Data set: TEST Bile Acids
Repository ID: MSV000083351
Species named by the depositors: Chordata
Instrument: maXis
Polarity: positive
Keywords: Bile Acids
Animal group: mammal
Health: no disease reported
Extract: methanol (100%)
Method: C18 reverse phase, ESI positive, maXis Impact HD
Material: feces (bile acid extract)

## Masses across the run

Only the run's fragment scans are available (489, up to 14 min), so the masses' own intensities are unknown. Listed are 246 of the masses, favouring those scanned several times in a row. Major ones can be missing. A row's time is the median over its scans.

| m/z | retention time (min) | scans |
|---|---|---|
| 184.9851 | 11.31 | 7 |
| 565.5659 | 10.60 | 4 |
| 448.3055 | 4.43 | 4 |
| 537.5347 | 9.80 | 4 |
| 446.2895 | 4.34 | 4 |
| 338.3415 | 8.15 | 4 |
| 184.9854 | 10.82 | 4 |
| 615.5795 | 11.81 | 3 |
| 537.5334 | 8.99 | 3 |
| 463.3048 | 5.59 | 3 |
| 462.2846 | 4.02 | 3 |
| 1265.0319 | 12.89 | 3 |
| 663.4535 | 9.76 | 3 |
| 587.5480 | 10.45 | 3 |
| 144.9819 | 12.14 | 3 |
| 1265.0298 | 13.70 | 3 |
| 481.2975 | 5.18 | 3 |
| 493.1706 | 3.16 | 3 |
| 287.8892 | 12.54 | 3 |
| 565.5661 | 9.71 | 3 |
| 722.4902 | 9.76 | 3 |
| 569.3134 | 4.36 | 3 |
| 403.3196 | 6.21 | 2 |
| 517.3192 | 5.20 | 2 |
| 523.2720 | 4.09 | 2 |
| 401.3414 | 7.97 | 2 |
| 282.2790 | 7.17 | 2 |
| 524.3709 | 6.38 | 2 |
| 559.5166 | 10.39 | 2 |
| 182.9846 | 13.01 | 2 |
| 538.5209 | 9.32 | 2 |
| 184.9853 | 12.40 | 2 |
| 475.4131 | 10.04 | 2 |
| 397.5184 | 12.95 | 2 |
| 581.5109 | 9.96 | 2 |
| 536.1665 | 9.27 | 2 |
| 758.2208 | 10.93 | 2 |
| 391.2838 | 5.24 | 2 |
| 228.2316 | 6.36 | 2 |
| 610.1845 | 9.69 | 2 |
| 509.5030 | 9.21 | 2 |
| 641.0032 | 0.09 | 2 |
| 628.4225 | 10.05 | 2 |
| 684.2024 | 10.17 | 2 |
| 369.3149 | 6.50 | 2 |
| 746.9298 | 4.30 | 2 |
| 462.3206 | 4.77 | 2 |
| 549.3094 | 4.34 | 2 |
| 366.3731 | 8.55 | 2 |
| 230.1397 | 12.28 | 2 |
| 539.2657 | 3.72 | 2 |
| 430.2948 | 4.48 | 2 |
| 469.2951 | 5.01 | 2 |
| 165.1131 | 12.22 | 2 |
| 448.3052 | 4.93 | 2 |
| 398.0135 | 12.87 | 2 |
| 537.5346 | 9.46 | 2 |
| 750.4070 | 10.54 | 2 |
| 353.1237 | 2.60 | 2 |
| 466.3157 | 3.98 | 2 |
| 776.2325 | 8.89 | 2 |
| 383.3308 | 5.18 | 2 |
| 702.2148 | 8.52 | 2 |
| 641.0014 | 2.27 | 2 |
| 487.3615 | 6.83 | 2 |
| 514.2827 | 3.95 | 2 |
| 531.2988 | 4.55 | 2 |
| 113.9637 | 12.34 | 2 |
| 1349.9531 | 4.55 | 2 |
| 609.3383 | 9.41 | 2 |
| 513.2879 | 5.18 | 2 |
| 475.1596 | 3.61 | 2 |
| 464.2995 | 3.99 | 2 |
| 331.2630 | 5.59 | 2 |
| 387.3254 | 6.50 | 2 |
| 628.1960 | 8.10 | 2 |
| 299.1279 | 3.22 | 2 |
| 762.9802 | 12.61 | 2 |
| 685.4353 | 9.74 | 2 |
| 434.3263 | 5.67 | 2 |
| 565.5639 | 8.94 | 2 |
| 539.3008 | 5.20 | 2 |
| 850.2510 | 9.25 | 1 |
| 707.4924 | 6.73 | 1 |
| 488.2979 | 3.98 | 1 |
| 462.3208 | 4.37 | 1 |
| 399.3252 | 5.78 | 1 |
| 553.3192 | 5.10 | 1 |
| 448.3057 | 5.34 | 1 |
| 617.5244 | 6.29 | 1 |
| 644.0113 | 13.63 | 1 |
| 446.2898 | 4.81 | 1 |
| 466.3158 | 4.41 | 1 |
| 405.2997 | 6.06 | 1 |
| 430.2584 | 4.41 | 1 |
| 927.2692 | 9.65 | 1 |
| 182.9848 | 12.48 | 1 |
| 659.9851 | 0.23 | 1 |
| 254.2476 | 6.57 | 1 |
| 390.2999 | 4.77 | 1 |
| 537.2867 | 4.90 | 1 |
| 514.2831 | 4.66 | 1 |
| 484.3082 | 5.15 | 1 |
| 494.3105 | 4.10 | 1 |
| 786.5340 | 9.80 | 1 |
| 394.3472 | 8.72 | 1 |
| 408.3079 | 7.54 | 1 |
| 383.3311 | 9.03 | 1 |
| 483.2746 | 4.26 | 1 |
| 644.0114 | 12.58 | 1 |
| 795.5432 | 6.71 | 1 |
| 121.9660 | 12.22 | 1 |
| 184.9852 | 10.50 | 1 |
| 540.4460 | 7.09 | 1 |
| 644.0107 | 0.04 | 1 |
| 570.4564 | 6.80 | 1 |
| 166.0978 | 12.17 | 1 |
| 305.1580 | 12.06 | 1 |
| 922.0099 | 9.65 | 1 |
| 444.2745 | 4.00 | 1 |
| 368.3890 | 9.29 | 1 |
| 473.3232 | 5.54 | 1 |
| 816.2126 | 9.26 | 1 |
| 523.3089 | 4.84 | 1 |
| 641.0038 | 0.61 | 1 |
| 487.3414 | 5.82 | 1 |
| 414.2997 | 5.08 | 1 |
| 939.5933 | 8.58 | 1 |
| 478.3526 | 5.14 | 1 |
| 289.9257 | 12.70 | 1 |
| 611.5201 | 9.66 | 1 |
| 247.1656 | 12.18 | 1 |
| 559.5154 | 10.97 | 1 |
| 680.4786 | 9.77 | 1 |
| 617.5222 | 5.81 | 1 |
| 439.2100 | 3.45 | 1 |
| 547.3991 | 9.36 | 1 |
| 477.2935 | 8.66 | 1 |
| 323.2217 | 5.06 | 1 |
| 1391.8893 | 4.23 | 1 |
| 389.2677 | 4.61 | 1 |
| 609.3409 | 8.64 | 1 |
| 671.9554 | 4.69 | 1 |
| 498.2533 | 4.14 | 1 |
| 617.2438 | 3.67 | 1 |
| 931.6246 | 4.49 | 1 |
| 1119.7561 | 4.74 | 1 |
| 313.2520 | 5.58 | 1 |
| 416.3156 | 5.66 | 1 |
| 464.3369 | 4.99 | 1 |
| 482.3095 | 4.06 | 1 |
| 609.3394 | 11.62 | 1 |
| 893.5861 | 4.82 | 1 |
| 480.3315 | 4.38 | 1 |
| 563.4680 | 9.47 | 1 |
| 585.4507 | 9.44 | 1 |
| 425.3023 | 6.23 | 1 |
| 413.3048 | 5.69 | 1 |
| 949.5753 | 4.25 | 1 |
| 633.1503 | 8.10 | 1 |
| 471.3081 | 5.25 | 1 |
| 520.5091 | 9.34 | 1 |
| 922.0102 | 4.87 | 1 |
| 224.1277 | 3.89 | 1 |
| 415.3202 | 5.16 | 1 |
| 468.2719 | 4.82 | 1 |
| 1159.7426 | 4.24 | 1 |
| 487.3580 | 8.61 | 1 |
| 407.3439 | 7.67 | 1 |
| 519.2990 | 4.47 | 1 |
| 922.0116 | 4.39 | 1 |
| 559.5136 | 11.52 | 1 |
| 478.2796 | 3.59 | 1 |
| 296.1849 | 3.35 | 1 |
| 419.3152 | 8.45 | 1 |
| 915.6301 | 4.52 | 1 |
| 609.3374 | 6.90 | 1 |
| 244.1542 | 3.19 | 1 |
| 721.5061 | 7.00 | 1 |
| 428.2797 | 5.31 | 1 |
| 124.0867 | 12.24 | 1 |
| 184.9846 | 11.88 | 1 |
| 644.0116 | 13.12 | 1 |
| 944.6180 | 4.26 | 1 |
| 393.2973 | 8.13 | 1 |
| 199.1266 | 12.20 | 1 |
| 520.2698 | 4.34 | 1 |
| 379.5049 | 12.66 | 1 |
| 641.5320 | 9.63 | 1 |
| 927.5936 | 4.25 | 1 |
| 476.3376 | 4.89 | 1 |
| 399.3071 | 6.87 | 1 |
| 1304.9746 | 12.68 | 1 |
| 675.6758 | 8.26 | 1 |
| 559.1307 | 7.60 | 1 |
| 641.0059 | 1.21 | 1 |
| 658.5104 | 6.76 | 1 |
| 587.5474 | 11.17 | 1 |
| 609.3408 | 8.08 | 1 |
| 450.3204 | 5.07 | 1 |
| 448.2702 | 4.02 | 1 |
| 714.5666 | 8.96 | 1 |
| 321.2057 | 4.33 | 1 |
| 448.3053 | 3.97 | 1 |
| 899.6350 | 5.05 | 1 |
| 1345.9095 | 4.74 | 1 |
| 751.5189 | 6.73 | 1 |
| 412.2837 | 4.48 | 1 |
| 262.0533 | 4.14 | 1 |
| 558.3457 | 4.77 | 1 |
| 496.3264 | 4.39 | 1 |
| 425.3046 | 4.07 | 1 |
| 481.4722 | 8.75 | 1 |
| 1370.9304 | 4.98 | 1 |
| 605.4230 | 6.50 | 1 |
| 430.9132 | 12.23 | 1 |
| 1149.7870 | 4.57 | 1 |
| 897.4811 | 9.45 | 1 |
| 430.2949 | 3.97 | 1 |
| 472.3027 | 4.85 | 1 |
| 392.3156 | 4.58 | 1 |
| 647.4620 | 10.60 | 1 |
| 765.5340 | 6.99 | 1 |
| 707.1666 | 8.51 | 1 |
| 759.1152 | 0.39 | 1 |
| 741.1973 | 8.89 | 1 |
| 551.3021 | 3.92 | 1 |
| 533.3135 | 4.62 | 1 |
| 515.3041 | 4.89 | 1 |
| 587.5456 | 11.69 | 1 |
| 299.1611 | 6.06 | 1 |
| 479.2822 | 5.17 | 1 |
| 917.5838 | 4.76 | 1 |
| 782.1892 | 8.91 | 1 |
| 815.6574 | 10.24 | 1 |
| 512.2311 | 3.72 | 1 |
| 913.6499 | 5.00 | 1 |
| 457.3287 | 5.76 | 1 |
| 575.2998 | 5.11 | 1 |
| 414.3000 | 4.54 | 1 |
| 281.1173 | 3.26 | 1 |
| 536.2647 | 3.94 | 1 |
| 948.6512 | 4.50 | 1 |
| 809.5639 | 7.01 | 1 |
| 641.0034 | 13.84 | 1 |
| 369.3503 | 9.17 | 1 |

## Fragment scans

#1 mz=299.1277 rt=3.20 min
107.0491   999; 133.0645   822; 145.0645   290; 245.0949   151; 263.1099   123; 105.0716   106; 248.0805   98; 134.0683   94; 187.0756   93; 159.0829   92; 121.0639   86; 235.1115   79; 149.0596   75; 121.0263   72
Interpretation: Likely Enterolactone, O=C1OCC(Cc2cccc(O)c2)C1Cc1cccc(O)c1 (C18H18O4, [M+H]+). (p = 0.87). Class: Furanoid lignans.
Annotated peaks: 107.0491 C7H7O+ (*Cc1cccc(O)c1) | 121.0639 C8H9O+ | 133.0645 C9H9O+ | 145.0645 C10H9O+ | 149.0596 C9H9O2+ | 187.0756 C12H11O2+ | 235.1115 C17H15O+ loss of CH2O2 + H2O | 245.0949 C18H13O+ loss of 3 H2O
Ranked candidates for C18H18O4 [M+H]+: Enterolactone, O=C1OCC(Cc2cccc(O)c2)C1Cc1cccc(O)c1 (87%) | other (13%)

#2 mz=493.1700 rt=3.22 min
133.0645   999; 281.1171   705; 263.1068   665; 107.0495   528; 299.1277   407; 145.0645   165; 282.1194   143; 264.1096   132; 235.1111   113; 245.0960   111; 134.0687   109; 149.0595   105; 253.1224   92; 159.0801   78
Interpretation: C24H29O11+; most likely C24H28O11 as [M+H]+. No structure assigned. (p = 0.99). Class: Lignan glycosides.
Annotated peaks: 107.0495 C7H7O+ | 133.0645 C9H9O+ | 145.0645 C10H9O+ | 149.0595 C9H9O2+ | 159.0801 C11H11O+ | 235.1111 C17H15O+ | 245.0960 C18H13O+ | 253.1224 C17H17O2+ | 263.1068 C18H15O2+ | 281.1171 C18H17O3+ | 299.1277 C18H19O4+

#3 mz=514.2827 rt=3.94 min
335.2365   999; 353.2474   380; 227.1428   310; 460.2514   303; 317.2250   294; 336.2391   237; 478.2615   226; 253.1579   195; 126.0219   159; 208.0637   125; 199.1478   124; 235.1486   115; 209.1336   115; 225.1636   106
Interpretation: Likely 7-oxo-taurodeoxycholate, CC(CCC(=O)NCCS(=O)(=O)O)C1CCC2C3C(=O)CC4CC(O)CCC4(C)C3CC(O)C12C (C26H43NO7S, [M+H]+). (p = 0.70). Class: Steroids and steroid derivatives.
Annotated peaks: 126.0219 C2H8NO3S+ | 199.1478 C15H19+ | 208.0637 C7H14NO4S+ (*C(C)CCC(=O)NCCS(=O)(=O)O) | 225.1636 C17H21+ | 227.1428 C16H19O+ | 235.1486 C18H19+ | 253.1579 C18H21O+ | 317.2250 C24H29+ | 335.2365 C24H31O+ | 353.2474 C24H33O2+ | 460.2514 C26H38NO4S+ loss of 3 H2O | 478.2615 C26H40NO5S+ loss of 2 H2O
Ranked candidates for C26H43NO7S [M+H]+: 7-oxo-taurodeoxycholate, CC(CCC(=O)NCCS(=O)(=O)O)C1CCC2C3C(=O)CC4CC(O)CCC4(C)C3CC(O)C12C (70%) | other (30%)

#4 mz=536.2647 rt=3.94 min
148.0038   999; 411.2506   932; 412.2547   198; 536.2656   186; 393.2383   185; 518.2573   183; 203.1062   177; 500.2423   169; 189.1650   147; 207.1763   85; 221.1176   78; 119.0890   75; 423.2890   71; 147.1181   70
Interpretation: Elutes with scan 3, and together they fit one molecule, C26H43NO7S, as [M+H]+ there and [M+Na]+ here. From this scan alone: C26H43NO7S, [M+Na]+: CC(CCC(=O)NCCS(=O)(=O)O)C1CCC2C3C(O)CC4CC(=O)CCC4(C)C3CC(O)C12C or an isomer (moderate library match).
Annotated peaks: 148.0038 C2H7NNaO3S+ | 411.2506 C24H36NaO4+ | 536.2656 C26H43NNaO7S+ (precursor)

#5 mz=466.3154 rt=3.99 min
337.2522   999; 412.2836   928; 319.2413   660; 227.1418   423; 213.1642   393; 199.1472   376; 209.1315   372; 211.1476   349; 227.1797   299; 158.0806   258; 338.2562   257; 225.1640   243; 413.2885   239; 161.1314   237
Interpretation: Putatively glycocholic acid (C26H43NO6, [M+H]+): C12(C)CCC(O)CC1CC(O)C1C2CC(O)C2(C)C(C(C)CCC(=O)NCC(=O)O)CCC12. Class: Lipids and lipid-like molecules / Steroids and steroid derivatives.
Annotated peaks: 158.0806 C7H12NO3+ (*C(C)CCC(=O)NCC(=O)O) | 161.1314 C12H17+ | 199.1472 C15H19+ | 209.1315 C16H17+ | 211.1476 C16H19+ | 213.1642 C16H21+ | 225.1640 C17H21+ | 227.1418 C16H19O+ | 227.1797 C17H23+ | 319.2413 C24H31+ | 337.2522 C24H33O+ | 412.2836 C26H38NO3+ loss of 3 H2O

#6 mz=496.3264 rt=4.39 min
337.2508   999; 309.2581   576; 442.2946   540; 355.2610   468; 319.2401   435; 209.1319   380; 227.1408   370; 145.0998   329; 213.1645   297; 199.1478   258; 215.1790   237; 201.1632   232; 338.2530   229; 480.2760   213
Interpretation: [M+H]+ of C27H45NO7; a weak lead is Ser-CA, CC(CCC(=O)NC(CO)C(=O)O)C1CCC2C3C(O)CC4CC(O)CCC4(C)C3CC(O)C12C or something close to it.

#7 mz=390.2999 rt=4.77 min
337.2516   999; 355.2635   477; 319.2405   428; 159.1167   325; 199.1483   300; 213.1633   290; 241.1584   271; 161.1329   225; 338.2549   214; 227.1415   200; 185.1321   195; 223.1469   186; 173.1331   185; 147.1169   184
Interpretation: Tentatively CC(CCC(N)=O)C1CCC2C3C(=O)CC4CC(O)CCC4(C)C3CCC12C (C24H39NO3, [M+H]+). (p = 0.55). Class: Steroids and steroid derivatives.
Annotated peaks: 147.1169 C11H15+ | 159.1167 C12H15+ | 161.1329 C12H17+ | 173.1331 C13H17+ | 185.1321 C14H17+ | 199.1483 C15H19+ | 213.1633 C16H21+ | 319.2405 C24H31+ | 337.2516 C24H33O+ loss of 2 H2O + NH3 | 355.2635 C24H35O2+ loss of H2O + NH3
Ranked candidates for C24H39NO3 [M+H]+: CC(CCC(N)=O)C1CCC2C3C(=O)CC4CC(O)CCC4(C)C3CCC12C (55%) | other (45%)

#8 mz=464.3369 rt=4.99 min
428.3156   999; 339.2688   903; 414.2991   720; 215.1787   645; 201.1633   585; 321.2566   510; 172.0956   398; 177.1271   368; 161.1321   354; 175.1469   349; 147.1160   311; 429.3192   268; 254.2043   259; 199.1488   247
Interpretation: [M+H]+ of C27H45NO5: Ala-DCA, CC(NC(=O)CCC(C)C1CCC2C3CCC4CC(O)CCC4(C)C3CC(O)C12C)C(=O)O, or an isomer much like it. (p = 0.92). Class: Steroids and steroid derivatives.
Annotated peaks: 147.1160 C11H15+ | 161.1321 C12H17+ | 172.0956 C8H14NO3+ | 175.1469 C13H19+ | 177.1271 C12H17O+ | 201.1633 C15H21+ | 215.1787 C16H23+ | 321.2566 C24H33+ | 339.2688 C24H35O+ | 414.2991 C26H40NO3+ | 428.3156 C27H42NO3+ loss of 2 H2O
Ranked candidates for C27H45NO5 [M+H]+: Ala-DCA, CC(NC(=O)CCC(C)C1CCC2C3CCC4CC(O)CCC4(C)C3CC(O)C12C)C(=O)O (8%) | CC(CCC(=O)N(C)CC(=O)O)C1CCC2C3C(O)CC4CCCCC4(C)C3CC(O)C12C (4%) | CC(CCC(=O)N(C)CC(=O)O)C1CCC2C3CCC4CC(O)CCC4(C)C3CC(O)C12C (3%) | other (85%)

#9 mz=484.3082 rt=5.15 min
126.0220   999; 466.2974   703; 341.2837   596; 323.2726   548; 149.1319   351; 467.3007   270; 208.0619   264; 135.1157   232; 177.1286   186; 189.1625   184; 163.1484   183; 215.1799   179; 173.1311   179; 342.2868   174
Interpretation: C26H45NO5S, seen as [M+H]+. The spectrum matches Taurolithocholic acid, CC(CCC(=O)NCCS(=O)(=O)O)C1CCC2C3CCC4CC(O)CCC4(C)C3CCC12C (MSI level 2). Alternative with the same formula: CC(CCC(=O)NCCS(=O)(=O)O)C1CCC2C3CCC4CCCCC4(C)C3CC(O)C12C. Class: Lipids and lipid-like molecules > Steroids and steroid derivatives.
Annotated peaks: 126.0220 C2H8NO3S+ | 135.1157 C10H15+ | 149.1319 C11H17+ | 163.1484 C12H19+ | 189.1625 C14H21+ | 215.1799 C16H23+ | 323.2726 C24H35+ | 341.2837 C24H37O+ | 466.2974 C26H44NO4S+ loss of H2O

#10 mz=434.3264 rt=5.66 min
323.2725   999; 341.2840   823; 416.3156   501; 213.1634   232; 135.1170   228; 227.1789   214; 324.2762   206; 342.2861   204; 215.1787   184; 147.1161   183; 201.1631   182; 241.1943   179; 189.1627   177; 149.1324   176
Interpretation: Level 3: C26H43NO4 | [M+H]+ | Glycolithocholic acid or isomer | CC(CCC(=O)NCC(=O)O)C1CCC2C3CCC4CC(O)CCC4(C)C3CCC12C. (Lipids and lipid-like molecules > Steroids and steroid derivatives).
Annotated peaks: 135.1170 C10H15+ | 147.1161 C11H15+ | 149.1324 C11H17+ | 189.1627 C14H21+ | 201.1631 C15H21+ | 213.1634 C16H21+ | 215.1787 C16H23+ | 227.1789 C17H23+ | 241.1943 C18H25+ | 323.2725 C24H35+ | 341.2840 C24H37O+ loss of C2H7NO3 | 416.3156 C26H42NO3+ loss of H2O

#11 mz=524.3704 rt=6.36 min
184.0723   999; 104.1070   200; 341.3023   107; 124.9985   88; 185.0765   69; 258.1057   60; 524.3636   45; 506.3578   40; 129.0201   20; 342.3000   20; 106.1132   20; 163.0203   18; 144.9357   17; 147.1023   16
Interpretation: Lipid: LPC 18:0 (C26H54NO7P, [M+H]+). The spectrum gives chain length, not branching or attachment site.
Annotated peaks: 104.1070 C5H14NO+ | 184.0723 C5H15NO4P+ | 506.3578 C26H53NO6P+ loss of H2O

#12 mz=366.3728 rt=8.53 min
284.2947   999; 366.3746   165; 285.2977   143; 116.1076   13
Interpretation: [M+H]+ of C24H47NO; probably N-cyclohexyloctadecanamide, CCCCCCCCCCCCCCCCCC(=O)NC1CCCCC1 or a near isomer. (p = 0.78). Class: Fatty Acyls.
Annotated peaks: 284.2947 C18H38NO+ loss of C6H10 | 366.3746 C24H48NO+ (precursor)

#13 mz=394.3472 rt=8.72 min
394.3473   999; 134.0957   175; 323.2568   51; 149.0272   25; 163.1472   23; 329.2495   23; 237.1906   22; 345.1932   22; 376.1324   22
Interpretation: Tentatively DODPA, CC(C)(C)CC(C)(C)c1ccc(Nc2ccc(C(C)(C)CC(C)(C)C)cc2)cc1 (C28H43N, [M+H]+). (p = 0.62). Class: Benzene and substituted derivatives. This scan alone may not settle the call.
Annotated peaks: 134.0957 C9H12N+ | 163.1472 C12H19+ | 394.3473 C28H44N+ (precursor)
Ranked candidates for C28H43N [M+H]+: DODPA, CC(C)(C)CC(C)(C)c1ccc(Nc2ccc(C(C)(C)CC(C)(C)C)cc2)cc1 (62%) | CCCCCC(C)(C)c1ccc(Nc2ccc(C(C)(C)CCCCC)cc2)cc1 (10%) | CCC(C)(C)C(C)(C)c1ccc(Nc2ccc(C(C)(C)C(C)(C)CC)cc2)cc1 (3%) | other (25%)

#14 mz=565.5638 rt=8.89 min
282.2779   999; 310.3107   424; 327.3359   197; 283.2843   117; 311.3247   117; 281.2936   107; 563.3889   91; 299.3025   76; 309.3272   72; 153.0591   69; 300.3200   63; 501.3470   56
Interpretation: [M+H]+ of C36H72N2O2; probably N-[2-(hexadecanoylamino)ethyl]octadecanamide, CCCCCCCCCCCCCCCCCC(=O)NCCNC(=O)CCCCCCCCCCCCCCC or a near isomer. (p = 0.72).
Annotated peaks: 281.2936 C18H37N2+ | 282.2779 C18H36NO+ | 310.3107 C20H40NO+ | 327.3359 C20H43N2O+

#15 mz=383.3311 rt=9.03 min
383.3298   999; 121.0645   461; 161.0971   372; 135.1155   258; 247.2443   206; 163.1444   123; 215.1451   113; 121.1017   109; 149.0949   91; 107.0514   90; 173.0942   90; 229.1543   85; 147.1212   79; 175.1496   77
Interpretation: [M+H]+ of C27H42O; a weak lead is CC(C)CCCC(C)C1CCC2C3=CC=C4CC(=O)CCC4(C)C3CCC21C or something close to it.

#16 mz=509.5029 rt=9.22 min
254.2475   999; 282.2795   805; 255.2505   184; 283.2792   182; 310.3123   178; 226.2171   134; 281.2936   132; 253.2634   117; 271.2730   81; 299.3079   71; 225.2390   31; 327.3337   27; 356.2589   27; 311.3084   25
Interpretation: [M+H]+ of C32H64N2O2; a weak lead is N-[2-(tetradecanoylamino)ethyl]hexadecanamide, CCCCCCCCCCCCCCCC(=O)NCCNC(=O)CCCCCCCCCCCCC or something close to it. (p = 0.50). Class: Fatty Acyls.
Annotated peaks: 226.2171 C14H28NO+ | 253.2634 C16H33N2+ | 254.2475 C16H32NO+ | 271.2730 C16H35N2O+ | 281.2936 C18H37N2+ | 282.2795 C18H36NO+

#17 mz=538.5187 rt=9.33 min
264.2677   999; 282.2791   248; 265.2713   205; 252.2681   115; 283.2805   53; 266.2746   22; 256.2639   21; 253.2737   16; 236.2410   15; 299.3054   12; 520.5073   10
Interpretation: [M+H]+ of Cer 18:1;O2/16:0, C34H67NO3 (rule-based lipid annotation). Double-bond positions are not determined.
Annotated peaks: 252.2681 C17H34N+ | 264.2677 C18H34N+ | 282.2791 C18H36NO+

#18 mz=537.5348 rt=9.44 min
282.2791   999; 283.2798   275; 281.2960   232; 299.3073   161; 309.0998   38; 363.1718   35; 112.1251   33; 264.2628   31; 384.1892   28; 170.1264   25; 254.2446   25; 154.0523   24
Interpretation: [M+H]+ of C34H68N2O2; a weak lead is N-(1-amino-3-hydroxyoctadec-4-en-2-yl)hexadecanamide, CCCCCCCCCCCCCC=CC(O)C(CN)NC(=O)CCCCCCCCCCCCCCC or something close to it. This scan alone may not settle the call. (p = 0.54).
Annotated peaks: 282.2791 C18H36NO+

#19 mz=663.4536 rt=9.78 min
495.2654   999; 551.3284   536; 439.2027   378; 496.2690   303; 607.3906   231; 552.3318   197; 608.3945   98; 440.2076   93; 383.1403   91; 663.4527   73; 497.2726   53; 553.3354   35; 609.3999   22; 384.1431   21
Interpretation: Putatively Tris(2,4-di-tert-butylphenyl)phosphate (C42H63O4P, [M+H]+): CC(C)(C)c1ccc(OP(=O)(Oc2ccc(C(C)(C)C)cc2C(C)(C)C)Oc2ccc(C(C)(C)C)cc2C(C)(C)C)c(C(C)(C)C)c1. Class: Organic acids and derivatives / Organic phosphoric acids and derivatives.
Annotated peaks: 383.1403 C22H24O4P+ | 439.2027 C26H32O4P+ | 495.2654 C30H40O4P+ | 551.3284 C34H48O4P+ | 607.3906 C38H56O4P+ loss of C4H8 | 663.4527 C42H64O4P+ (precursor)

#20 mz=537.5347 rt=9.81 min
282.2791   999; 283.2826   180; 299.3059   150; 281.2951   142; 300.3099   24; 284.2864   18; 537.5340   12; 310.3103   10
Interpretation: [M+H]+ of C34H68N2O2; a weak lead is N-[2-(hexadecanoylamino)ethyl]hexadecanamide, CCCCCCCCCCCCCCCC(=O)NCCNC(=O)CCCCCCCCCCCCCCC or something close to it. (p = 0.50). Class: Fatty Acyls.
Annotated peaks: 281.2951 C18H37N2+ | 282.2791 C18H36NO+ | 299.3059 C18H39N2O+ | 537.5340 C34H69N2O2+ (precursor)

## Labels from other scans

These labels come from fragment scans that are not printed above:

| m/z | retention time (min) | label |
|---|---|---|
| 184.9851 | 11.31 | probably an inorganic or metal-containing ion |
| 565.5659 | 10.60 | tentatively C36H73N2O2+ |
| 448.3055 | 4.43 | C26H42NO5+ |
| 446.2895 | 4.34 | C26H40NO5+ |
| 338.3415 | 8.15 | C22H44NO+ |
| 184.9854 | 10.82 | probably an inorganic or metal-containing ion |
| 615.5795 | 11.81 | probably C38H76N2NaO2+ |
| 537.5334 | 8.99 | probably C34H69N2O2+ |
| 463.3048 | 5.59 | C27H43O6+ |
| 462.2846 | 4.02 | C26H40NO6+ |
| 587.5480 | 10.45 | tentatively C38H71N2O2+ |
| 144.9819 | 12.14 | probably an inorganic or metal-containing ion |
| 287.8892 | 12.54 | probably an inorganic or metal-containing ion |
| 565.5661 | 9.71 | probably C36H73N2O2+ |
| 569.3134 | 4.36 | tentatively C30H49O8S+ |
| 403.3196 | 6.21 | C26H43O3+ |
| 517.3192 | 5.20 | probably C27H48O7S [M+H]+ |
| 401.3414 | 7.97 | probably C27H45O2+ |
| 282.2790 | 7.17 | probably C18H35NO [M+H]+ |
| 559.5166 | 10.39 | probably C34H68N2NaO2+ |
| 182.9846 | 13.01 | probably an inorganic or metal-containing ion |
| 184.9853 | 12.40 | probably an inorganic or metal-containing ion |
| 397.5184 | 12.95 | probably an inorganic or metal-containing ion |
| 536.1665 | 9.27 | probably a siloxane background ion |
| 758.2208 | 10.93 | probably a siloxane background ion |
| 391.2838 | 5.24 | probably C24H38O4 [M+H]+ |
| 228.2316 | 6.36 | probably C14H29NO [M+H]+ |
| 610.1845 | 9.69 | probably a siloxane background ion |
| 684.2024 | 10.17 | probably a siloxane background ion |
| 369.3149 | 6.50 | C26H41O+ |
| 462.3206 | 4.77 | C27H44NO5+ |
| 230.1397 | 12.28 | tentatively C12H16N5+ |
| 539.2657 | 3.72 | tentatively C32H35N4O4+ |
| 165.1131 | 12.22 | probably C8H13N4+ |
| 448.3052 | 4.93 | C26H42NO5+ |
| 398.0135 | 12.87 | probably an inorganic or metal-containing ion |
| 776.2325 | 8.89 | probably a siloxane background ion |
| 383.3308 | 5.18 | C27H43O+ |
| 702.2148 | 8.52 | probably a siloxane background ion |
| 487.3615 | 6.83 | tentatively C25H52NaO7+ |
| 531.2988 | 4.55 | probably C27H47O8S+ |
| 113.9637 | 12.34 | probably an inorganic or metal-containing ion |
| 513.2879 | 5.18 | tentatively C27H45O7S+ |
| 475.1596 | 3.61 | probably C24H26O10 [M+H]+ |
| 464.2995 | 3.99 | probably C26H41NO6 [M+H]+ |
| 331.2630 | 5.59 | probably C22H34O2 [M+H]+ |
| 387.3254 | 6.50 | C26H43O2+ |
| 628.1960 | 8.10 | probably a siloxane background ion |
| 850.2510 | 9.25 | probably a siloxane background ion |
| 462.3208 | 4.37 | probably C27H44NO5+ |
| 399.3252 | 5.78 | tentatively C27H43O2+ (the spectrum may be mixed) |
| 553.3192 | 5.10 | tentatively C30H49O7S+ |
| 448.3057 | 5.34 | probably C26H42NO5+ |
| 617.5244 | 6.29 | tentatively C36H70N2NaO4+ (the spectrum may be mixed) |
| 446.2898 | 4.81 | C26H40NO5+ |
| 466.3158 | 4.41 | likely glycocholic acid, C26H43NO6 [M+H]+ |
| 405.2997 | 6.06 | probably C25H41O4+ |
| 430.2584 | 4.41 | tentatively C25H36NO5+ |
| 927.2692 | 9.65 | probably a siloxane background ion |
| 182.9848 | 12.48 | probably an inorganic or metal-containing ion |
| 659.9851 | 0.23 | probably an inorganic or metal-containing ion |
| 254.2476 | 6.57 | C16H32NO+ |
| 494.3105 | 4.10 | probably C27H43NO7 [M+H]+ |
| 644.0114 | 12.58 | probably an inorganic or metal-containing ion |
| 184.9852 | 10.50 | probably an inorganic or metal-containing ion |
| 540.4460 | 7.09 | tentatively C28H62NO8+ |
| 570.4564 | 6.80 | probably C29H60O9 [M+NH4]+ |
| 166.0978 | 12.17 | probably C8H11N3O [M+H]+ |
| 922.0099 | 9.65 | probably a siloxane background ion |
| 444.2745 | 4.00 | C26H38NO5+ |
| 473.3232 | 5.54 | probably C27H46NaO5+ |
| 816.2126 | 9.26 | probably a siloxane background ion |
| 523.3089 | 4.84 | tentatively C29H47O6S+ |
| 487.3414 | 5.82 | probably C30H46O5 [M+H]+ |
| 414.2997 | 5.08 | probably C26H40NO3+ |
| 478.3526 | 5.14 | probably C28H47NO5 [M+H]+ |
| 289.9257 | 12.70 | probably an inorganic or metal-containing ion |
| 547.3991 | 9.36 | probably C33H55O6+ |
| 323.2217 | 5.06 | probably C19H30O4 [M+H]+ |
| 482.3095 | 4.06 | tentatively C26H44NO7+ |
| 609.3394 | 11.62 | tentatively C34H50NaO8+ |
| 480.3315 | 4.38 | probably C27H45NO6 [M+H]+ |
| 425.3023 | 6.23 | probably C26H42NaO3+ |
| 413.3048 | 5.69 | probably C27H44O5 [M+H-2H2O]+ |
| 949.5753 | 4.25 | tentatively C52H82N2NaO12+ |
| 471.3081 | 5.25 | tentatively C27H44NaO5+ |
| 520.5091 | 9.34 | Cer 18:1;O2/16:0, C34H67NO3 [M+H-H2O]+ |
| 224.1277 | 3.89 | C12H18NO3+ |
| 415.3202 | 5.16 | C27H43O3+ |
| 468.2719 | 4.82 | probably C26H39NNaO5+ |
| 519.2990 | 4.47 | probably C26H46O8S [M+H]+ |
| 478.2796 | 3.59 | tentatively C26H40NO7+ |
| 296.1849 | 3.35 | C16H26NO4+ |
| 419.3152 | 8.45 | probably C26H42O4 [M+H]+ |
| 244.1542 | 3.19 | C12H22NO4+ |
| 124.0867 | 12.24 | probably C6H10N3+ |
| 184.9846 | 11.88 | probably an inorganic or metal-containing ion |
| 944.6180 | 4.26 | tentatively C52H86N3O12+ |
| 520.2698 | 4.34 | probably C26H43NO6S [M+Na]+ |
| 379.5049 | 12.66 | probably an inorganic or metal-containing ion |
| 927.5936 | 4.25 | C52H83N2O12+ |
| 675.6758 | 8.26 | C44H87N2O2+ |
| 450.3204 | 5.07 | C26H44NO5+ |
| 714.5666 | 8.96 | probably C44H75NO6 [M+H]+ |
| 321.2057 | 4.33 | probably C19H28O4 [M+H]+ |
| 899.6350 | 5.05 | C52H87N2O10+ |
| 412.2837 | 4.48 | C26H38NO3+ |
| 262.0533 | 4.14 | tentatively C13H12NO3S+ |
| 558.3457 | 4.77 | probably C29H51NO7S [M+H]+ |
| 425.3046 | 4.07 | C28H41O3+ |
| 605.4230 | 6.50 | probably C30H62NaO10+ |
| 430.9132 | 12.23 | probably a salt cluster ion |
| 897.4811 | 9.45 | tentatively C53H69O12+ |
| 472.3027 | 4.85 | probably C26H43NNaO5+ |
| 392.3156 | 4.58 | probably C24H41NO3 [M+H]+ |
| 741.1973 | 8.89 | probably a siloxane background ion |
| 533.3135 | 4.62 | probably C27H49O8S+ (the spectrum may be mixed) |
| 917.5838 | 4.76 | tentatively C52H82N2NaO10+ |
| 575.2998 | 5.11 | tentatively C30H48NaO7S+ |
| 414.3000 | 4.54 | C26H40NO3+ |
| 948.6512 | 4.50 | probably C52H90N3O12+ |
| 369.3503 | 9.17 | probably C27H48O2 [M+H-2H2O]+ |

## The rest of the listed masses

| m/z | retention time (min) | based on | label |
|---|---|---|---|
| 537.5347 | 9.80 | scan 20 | tentatively N-[2-(hexadecanoylamino)ethyl]hexadecanamide or an isomer, C34H68N2O2 [M+H]+, usually a lab contaminant |
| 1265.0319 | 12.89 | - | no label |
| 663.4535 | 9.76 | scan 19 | putatively Tris(2,4-di-tert-butylphenyl)phosphate, C42H63O4P [M+H]+, usually a lab contaminant |
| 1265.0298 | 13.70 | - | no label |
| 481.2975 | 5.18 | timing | probably [M+H-2H2O]+ of the molecule that gives 517.3192 (C27H48O7S) |
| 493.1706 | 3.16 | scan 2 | probably C24H28O11 [M+H]+ |
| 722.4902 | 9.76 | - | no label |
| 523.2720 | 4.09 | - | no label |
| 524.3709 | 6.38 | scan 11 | LPC 18:0, C26H54NO7P [M+H]+ |
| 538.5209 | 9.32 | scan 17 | Cer 18:1;O2/16:0, C34H67NO3 [M+H]+ |
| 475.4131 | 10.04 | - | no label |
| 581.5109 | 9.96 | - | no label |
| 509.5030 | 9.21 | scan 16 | tentatively N-[2-(tetradecanoylamino)ethyl]hexadecanamide or an isomer, C32H64N2O2 [M+H]+, usually a lab contaminant |
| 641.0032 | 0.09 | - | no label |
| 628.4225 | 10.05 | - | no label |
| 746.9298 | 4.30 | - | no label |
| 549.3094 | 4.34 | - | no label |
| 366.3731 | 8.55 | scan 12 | likely N-cyclohexyloctadecanamide or an isomer, C24H47NO [M+H]+, usually a lab contaminant |
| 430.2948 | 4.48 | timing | probably [M+H-2H2O]+ of the molecule that gives 466.3158 (likely glycocholic acid) |
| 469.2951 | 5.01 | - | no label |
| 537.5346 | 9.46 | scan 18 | tentatively N-(1-amino-3-hydroxyoctadec-4-en-2-yl)hexadecanamide or an isomer, C34H68N2O2 [M+H]+ |
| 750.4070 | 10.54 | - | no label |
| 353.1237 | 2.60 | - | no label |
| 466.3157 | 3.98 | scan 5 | putatively glycocholic acid, C26H43NO6 [M+H]+ |
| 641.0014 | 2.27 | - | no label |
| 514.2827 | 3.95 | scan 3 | likely 7-oxo-taurodeoxycholate, C26H43NO7S [M+H]+ |
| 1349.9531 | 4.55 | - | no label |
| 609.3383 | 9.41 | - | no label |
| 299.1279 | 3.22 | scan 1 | likely Enterolactone, C18H18O4 [M+H]+ |
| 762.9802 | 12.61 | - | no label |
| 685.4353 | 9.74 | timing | probably [M+Na]+ of the molecule that gives 663.4535 (putatively Tris(2,4-di-tert-butylphenyl)phosphate), usually a lab contaminant |
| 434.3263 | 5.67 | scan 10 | tentatively Glycolithocholic acid or an isomer, C26H43NO4 [M+H]+ |
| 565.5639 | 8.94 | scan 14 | likely N-[2-(hexadecanoylamino)ethyl]octadecanamide or an isomer, C36H72N2O2 [M+H]+, usually a lab contaminant |
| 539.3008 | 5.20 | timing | probably [M+Na]+ of the molecule that gives 517.3192 (C27H48O7S) |
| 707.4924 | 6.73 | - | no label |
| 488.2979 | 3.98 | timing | probably [M+Na]+ of the molecule that gives 466.3157 (putatively glycocholic acid) |
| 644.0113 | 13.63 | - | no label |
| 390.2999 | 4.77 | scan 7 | tentatively CC(CCC(N)=O)C1CCC2C3C(=O)CC4CC(O)CCC4(C)C3CCC12C, C24H39NO3 [M+H]+ |
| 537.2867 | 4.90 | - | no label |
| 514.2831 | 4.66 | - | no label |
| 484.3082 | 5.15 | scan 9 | putatively Taurolithocholic acid or an isomer, C26H45NO5S [M+H]+ |
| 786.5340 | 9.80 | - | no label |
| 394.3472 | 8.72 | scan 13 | tentatively DODPA, C28H43N [M+H]+, usually a lab contaminant |
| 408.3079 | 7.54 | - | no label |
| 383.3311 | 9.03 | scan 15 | tentatively CC(C)CCCC(C)C1CCC2C3=CC=C4CC(=O)CCC4(C)C3CCC21C or an isomer, C27H42O [M+H]+ |
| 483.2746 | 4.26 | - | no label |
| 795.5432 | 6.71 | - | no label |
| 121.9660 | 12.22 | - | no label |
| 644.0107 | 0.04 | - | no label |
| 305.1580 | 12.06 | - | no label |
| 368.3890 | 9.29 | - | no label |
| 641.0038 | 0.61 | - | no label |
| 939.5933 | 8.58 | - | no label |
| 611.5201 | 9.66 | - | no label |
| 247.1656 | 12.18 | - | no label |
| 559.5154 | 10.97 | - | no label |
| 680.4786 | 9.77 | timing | probably [M+NH4]+ of the molecule that gives 663.4535 (putatively Tris(2,4-di-tert-butylphenyl)phosphate), usually a lab contaminant |
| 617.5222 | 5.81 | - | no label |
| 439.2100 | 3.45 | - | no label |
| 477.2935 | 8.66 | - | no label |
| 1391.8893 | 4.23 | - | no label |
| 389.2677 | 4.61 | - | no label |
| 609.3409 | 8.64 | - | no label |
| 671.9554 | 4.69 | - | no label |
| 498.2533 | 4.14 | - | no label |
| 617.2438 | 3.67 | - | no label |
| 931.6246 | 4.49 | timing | probably [2M+H]+ of the molecule that gives 466.3158 (likely glycocholic acid) |
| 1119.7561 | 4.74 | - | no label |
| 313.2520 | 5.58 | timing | probably [M+H-H2O]+ of the molecule that gives 331.2630 (C22H34O2) |
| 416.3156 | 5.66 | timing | probably [M+H-H2O]+ of the molecule that gives 434.3263 (tentatively Glycolithocholic acid or an isomer) |
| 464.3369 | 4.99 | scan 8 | Ala-DCA or an isomer, C27H45NO5 [M+H]+ |
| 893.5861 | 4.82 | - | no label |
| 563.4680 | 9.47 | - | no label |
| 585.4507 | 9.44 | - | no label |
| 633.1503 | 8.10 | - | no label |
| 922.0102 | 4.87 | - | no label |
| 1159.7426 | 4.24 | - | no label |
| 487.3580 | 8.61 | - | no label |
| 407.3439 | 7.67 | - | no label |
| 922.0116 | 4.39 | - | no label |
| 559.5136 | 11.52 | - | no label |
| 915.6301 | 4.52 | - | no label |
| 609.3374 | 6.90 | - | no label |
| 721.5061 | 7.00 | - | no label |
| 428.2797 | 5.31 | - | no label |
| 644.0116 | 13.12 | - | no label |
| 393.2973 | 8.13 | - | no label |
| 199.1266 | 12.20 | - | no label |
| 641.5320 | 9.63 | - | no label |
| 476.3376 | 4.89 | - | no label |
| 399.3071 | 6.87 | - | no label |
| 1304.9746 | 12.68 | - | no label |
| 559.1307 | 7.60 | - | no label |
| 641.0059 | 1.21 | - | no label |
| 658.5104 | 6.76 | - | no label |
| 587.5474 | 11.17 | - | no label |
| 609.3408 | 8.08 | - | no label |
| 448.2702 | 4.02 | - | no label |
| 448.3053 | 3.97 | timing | probably [M+H-H2O]+ of the molecule that gives 466.3157 (putatively glycocholic acid) |
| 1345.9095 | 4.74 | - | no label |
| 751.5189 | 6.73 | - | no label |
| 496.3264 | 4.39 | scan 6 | tentatively Ser-CA or an isomer, C27H45NO7 [M+H]+ |
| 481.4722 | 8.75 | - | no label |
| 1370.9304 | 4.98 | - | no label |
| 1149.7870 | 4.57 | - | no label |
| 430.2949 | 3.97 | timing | probably [M+H-2H2O]+ of the molecule that gives 466.3157 (putatively glycocholic acid) |
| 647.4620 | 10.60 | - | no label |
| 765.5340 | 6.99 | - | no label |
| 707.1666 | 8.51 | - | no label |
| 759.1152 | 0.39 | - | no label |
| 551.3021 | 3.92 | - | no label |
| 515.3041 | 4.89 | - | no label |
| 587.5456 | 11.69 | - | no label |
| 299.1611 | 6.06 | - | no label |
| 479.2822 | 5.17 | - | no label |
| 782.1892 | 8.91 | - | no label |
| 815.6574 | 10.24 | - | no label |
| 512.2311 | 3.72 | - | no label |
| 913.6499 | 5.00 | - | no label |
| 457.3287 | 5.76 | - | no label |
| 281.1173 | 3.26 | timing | probably [M+H-H2O]+ of the molecule that gives 299.1279 (likely Enterolactone) |
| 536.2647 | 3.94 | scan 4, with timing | tentatively CC(CCC(=O)NCCS(=O)(=O)O)C1CCC2C3C(O)CC4CC(=O)CCC4(C)C3CC(O)C12C or an isomer, C26H43NO7S [M+Na]+, though it may just be [M+Na]+ of the molecule that gives 514.2827 (likely 7-oxo-taurodeoxycholate) |
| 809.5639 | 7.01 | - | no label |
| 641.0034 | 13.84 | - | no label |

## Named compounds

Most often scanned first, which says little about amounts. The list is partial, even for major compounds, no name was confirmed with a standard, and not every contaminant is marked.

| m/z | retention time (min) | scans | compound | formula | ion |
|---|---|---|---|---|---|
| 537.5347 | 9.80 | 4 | tentatively N-[2-(hexadecanoylamino)ethyl]hexadecanamide or an isomer, usually a lab contaminant | C34H68N2O2 | [M+H]+ |
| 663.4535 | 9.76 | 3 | putatively Tris(2,4-di-tert-butylphenyl)phosphate, usually a lab contaminant | C42H63O4P | [M+H]+ |
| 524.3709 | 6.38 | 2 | LPC 18:0 | C26H54NO7P | [M+H]+ |
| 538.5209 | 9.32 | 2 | Cer 18:1;O2/16:0 | C34H67NO3 | [M+H]+ |
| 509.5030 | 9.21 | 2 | tentatively N-[2-(tetradecanoylamino)ethyl]hexadecanamide or an isomer, usually a lab contaminant | C32H64N2O2 | [M+H]+ |
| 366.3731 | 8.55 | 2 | likely N-cyclohexyloctadecanamide or an isomer, usually a lab contaminant | C24H47NO | [M+H]+ |
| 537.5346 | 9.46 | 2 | tentatively N-(1-amino-3-hydroxyoctadec-4-en-2-yl)hexadecanamide or an isomer | C34H68N2O2 | [M+H]+ |
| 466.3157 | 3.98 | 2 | putatively glycocholic acid | C26H43NO6 | [M+H]+ |
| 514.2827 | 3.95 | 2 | likely 7-oxo-taurodeoxycholate | C26H43NO7S | [M+H]+ |
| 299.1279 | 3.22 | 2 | likely Enterolactone | C18H18O4 | [M+H]+ |
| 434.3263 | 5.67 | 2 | tentatively Glycolithocholic acid or an isomer | C26H43NO4 | [M+H]+ |
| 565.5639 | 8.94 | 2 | likely N-[2-(hexadecanoylamino)ethyl]octadecanamide or an isomer, usually a lab contaminant | C36H72N2O2 | [M+H]+ |
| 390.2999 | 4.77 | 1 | tentatively CC(CCC(N)=O)C1CCC2C3C(=O)CC4CC(O)CCC4(C)C3CCC12C | C24H39NO3 | [M+H]+ |
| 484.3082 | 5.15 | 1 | putatively Taurolithocholic acid or an isomer | C26H45NO5S | [M+H]+ |
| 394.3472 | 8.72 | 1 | tentatively DODPA, usually a lab contaminant | C28H43N | [M+H]+ |
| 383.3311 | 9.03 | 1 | tentatively CC(C)CCCC(C)C1CCC2C3=CC=C4CC(=O)CCC4(C)C3CCC21C or an isomer | C27H42O | [M+H]+ |
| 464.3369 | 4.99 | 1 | Ala-DCA or an isomer | C27H45NO5 | [M+H]+ |
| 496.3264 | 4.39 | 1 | tentatively Ser-CA or an isomer | C27H45NO7 | [M+H]+ |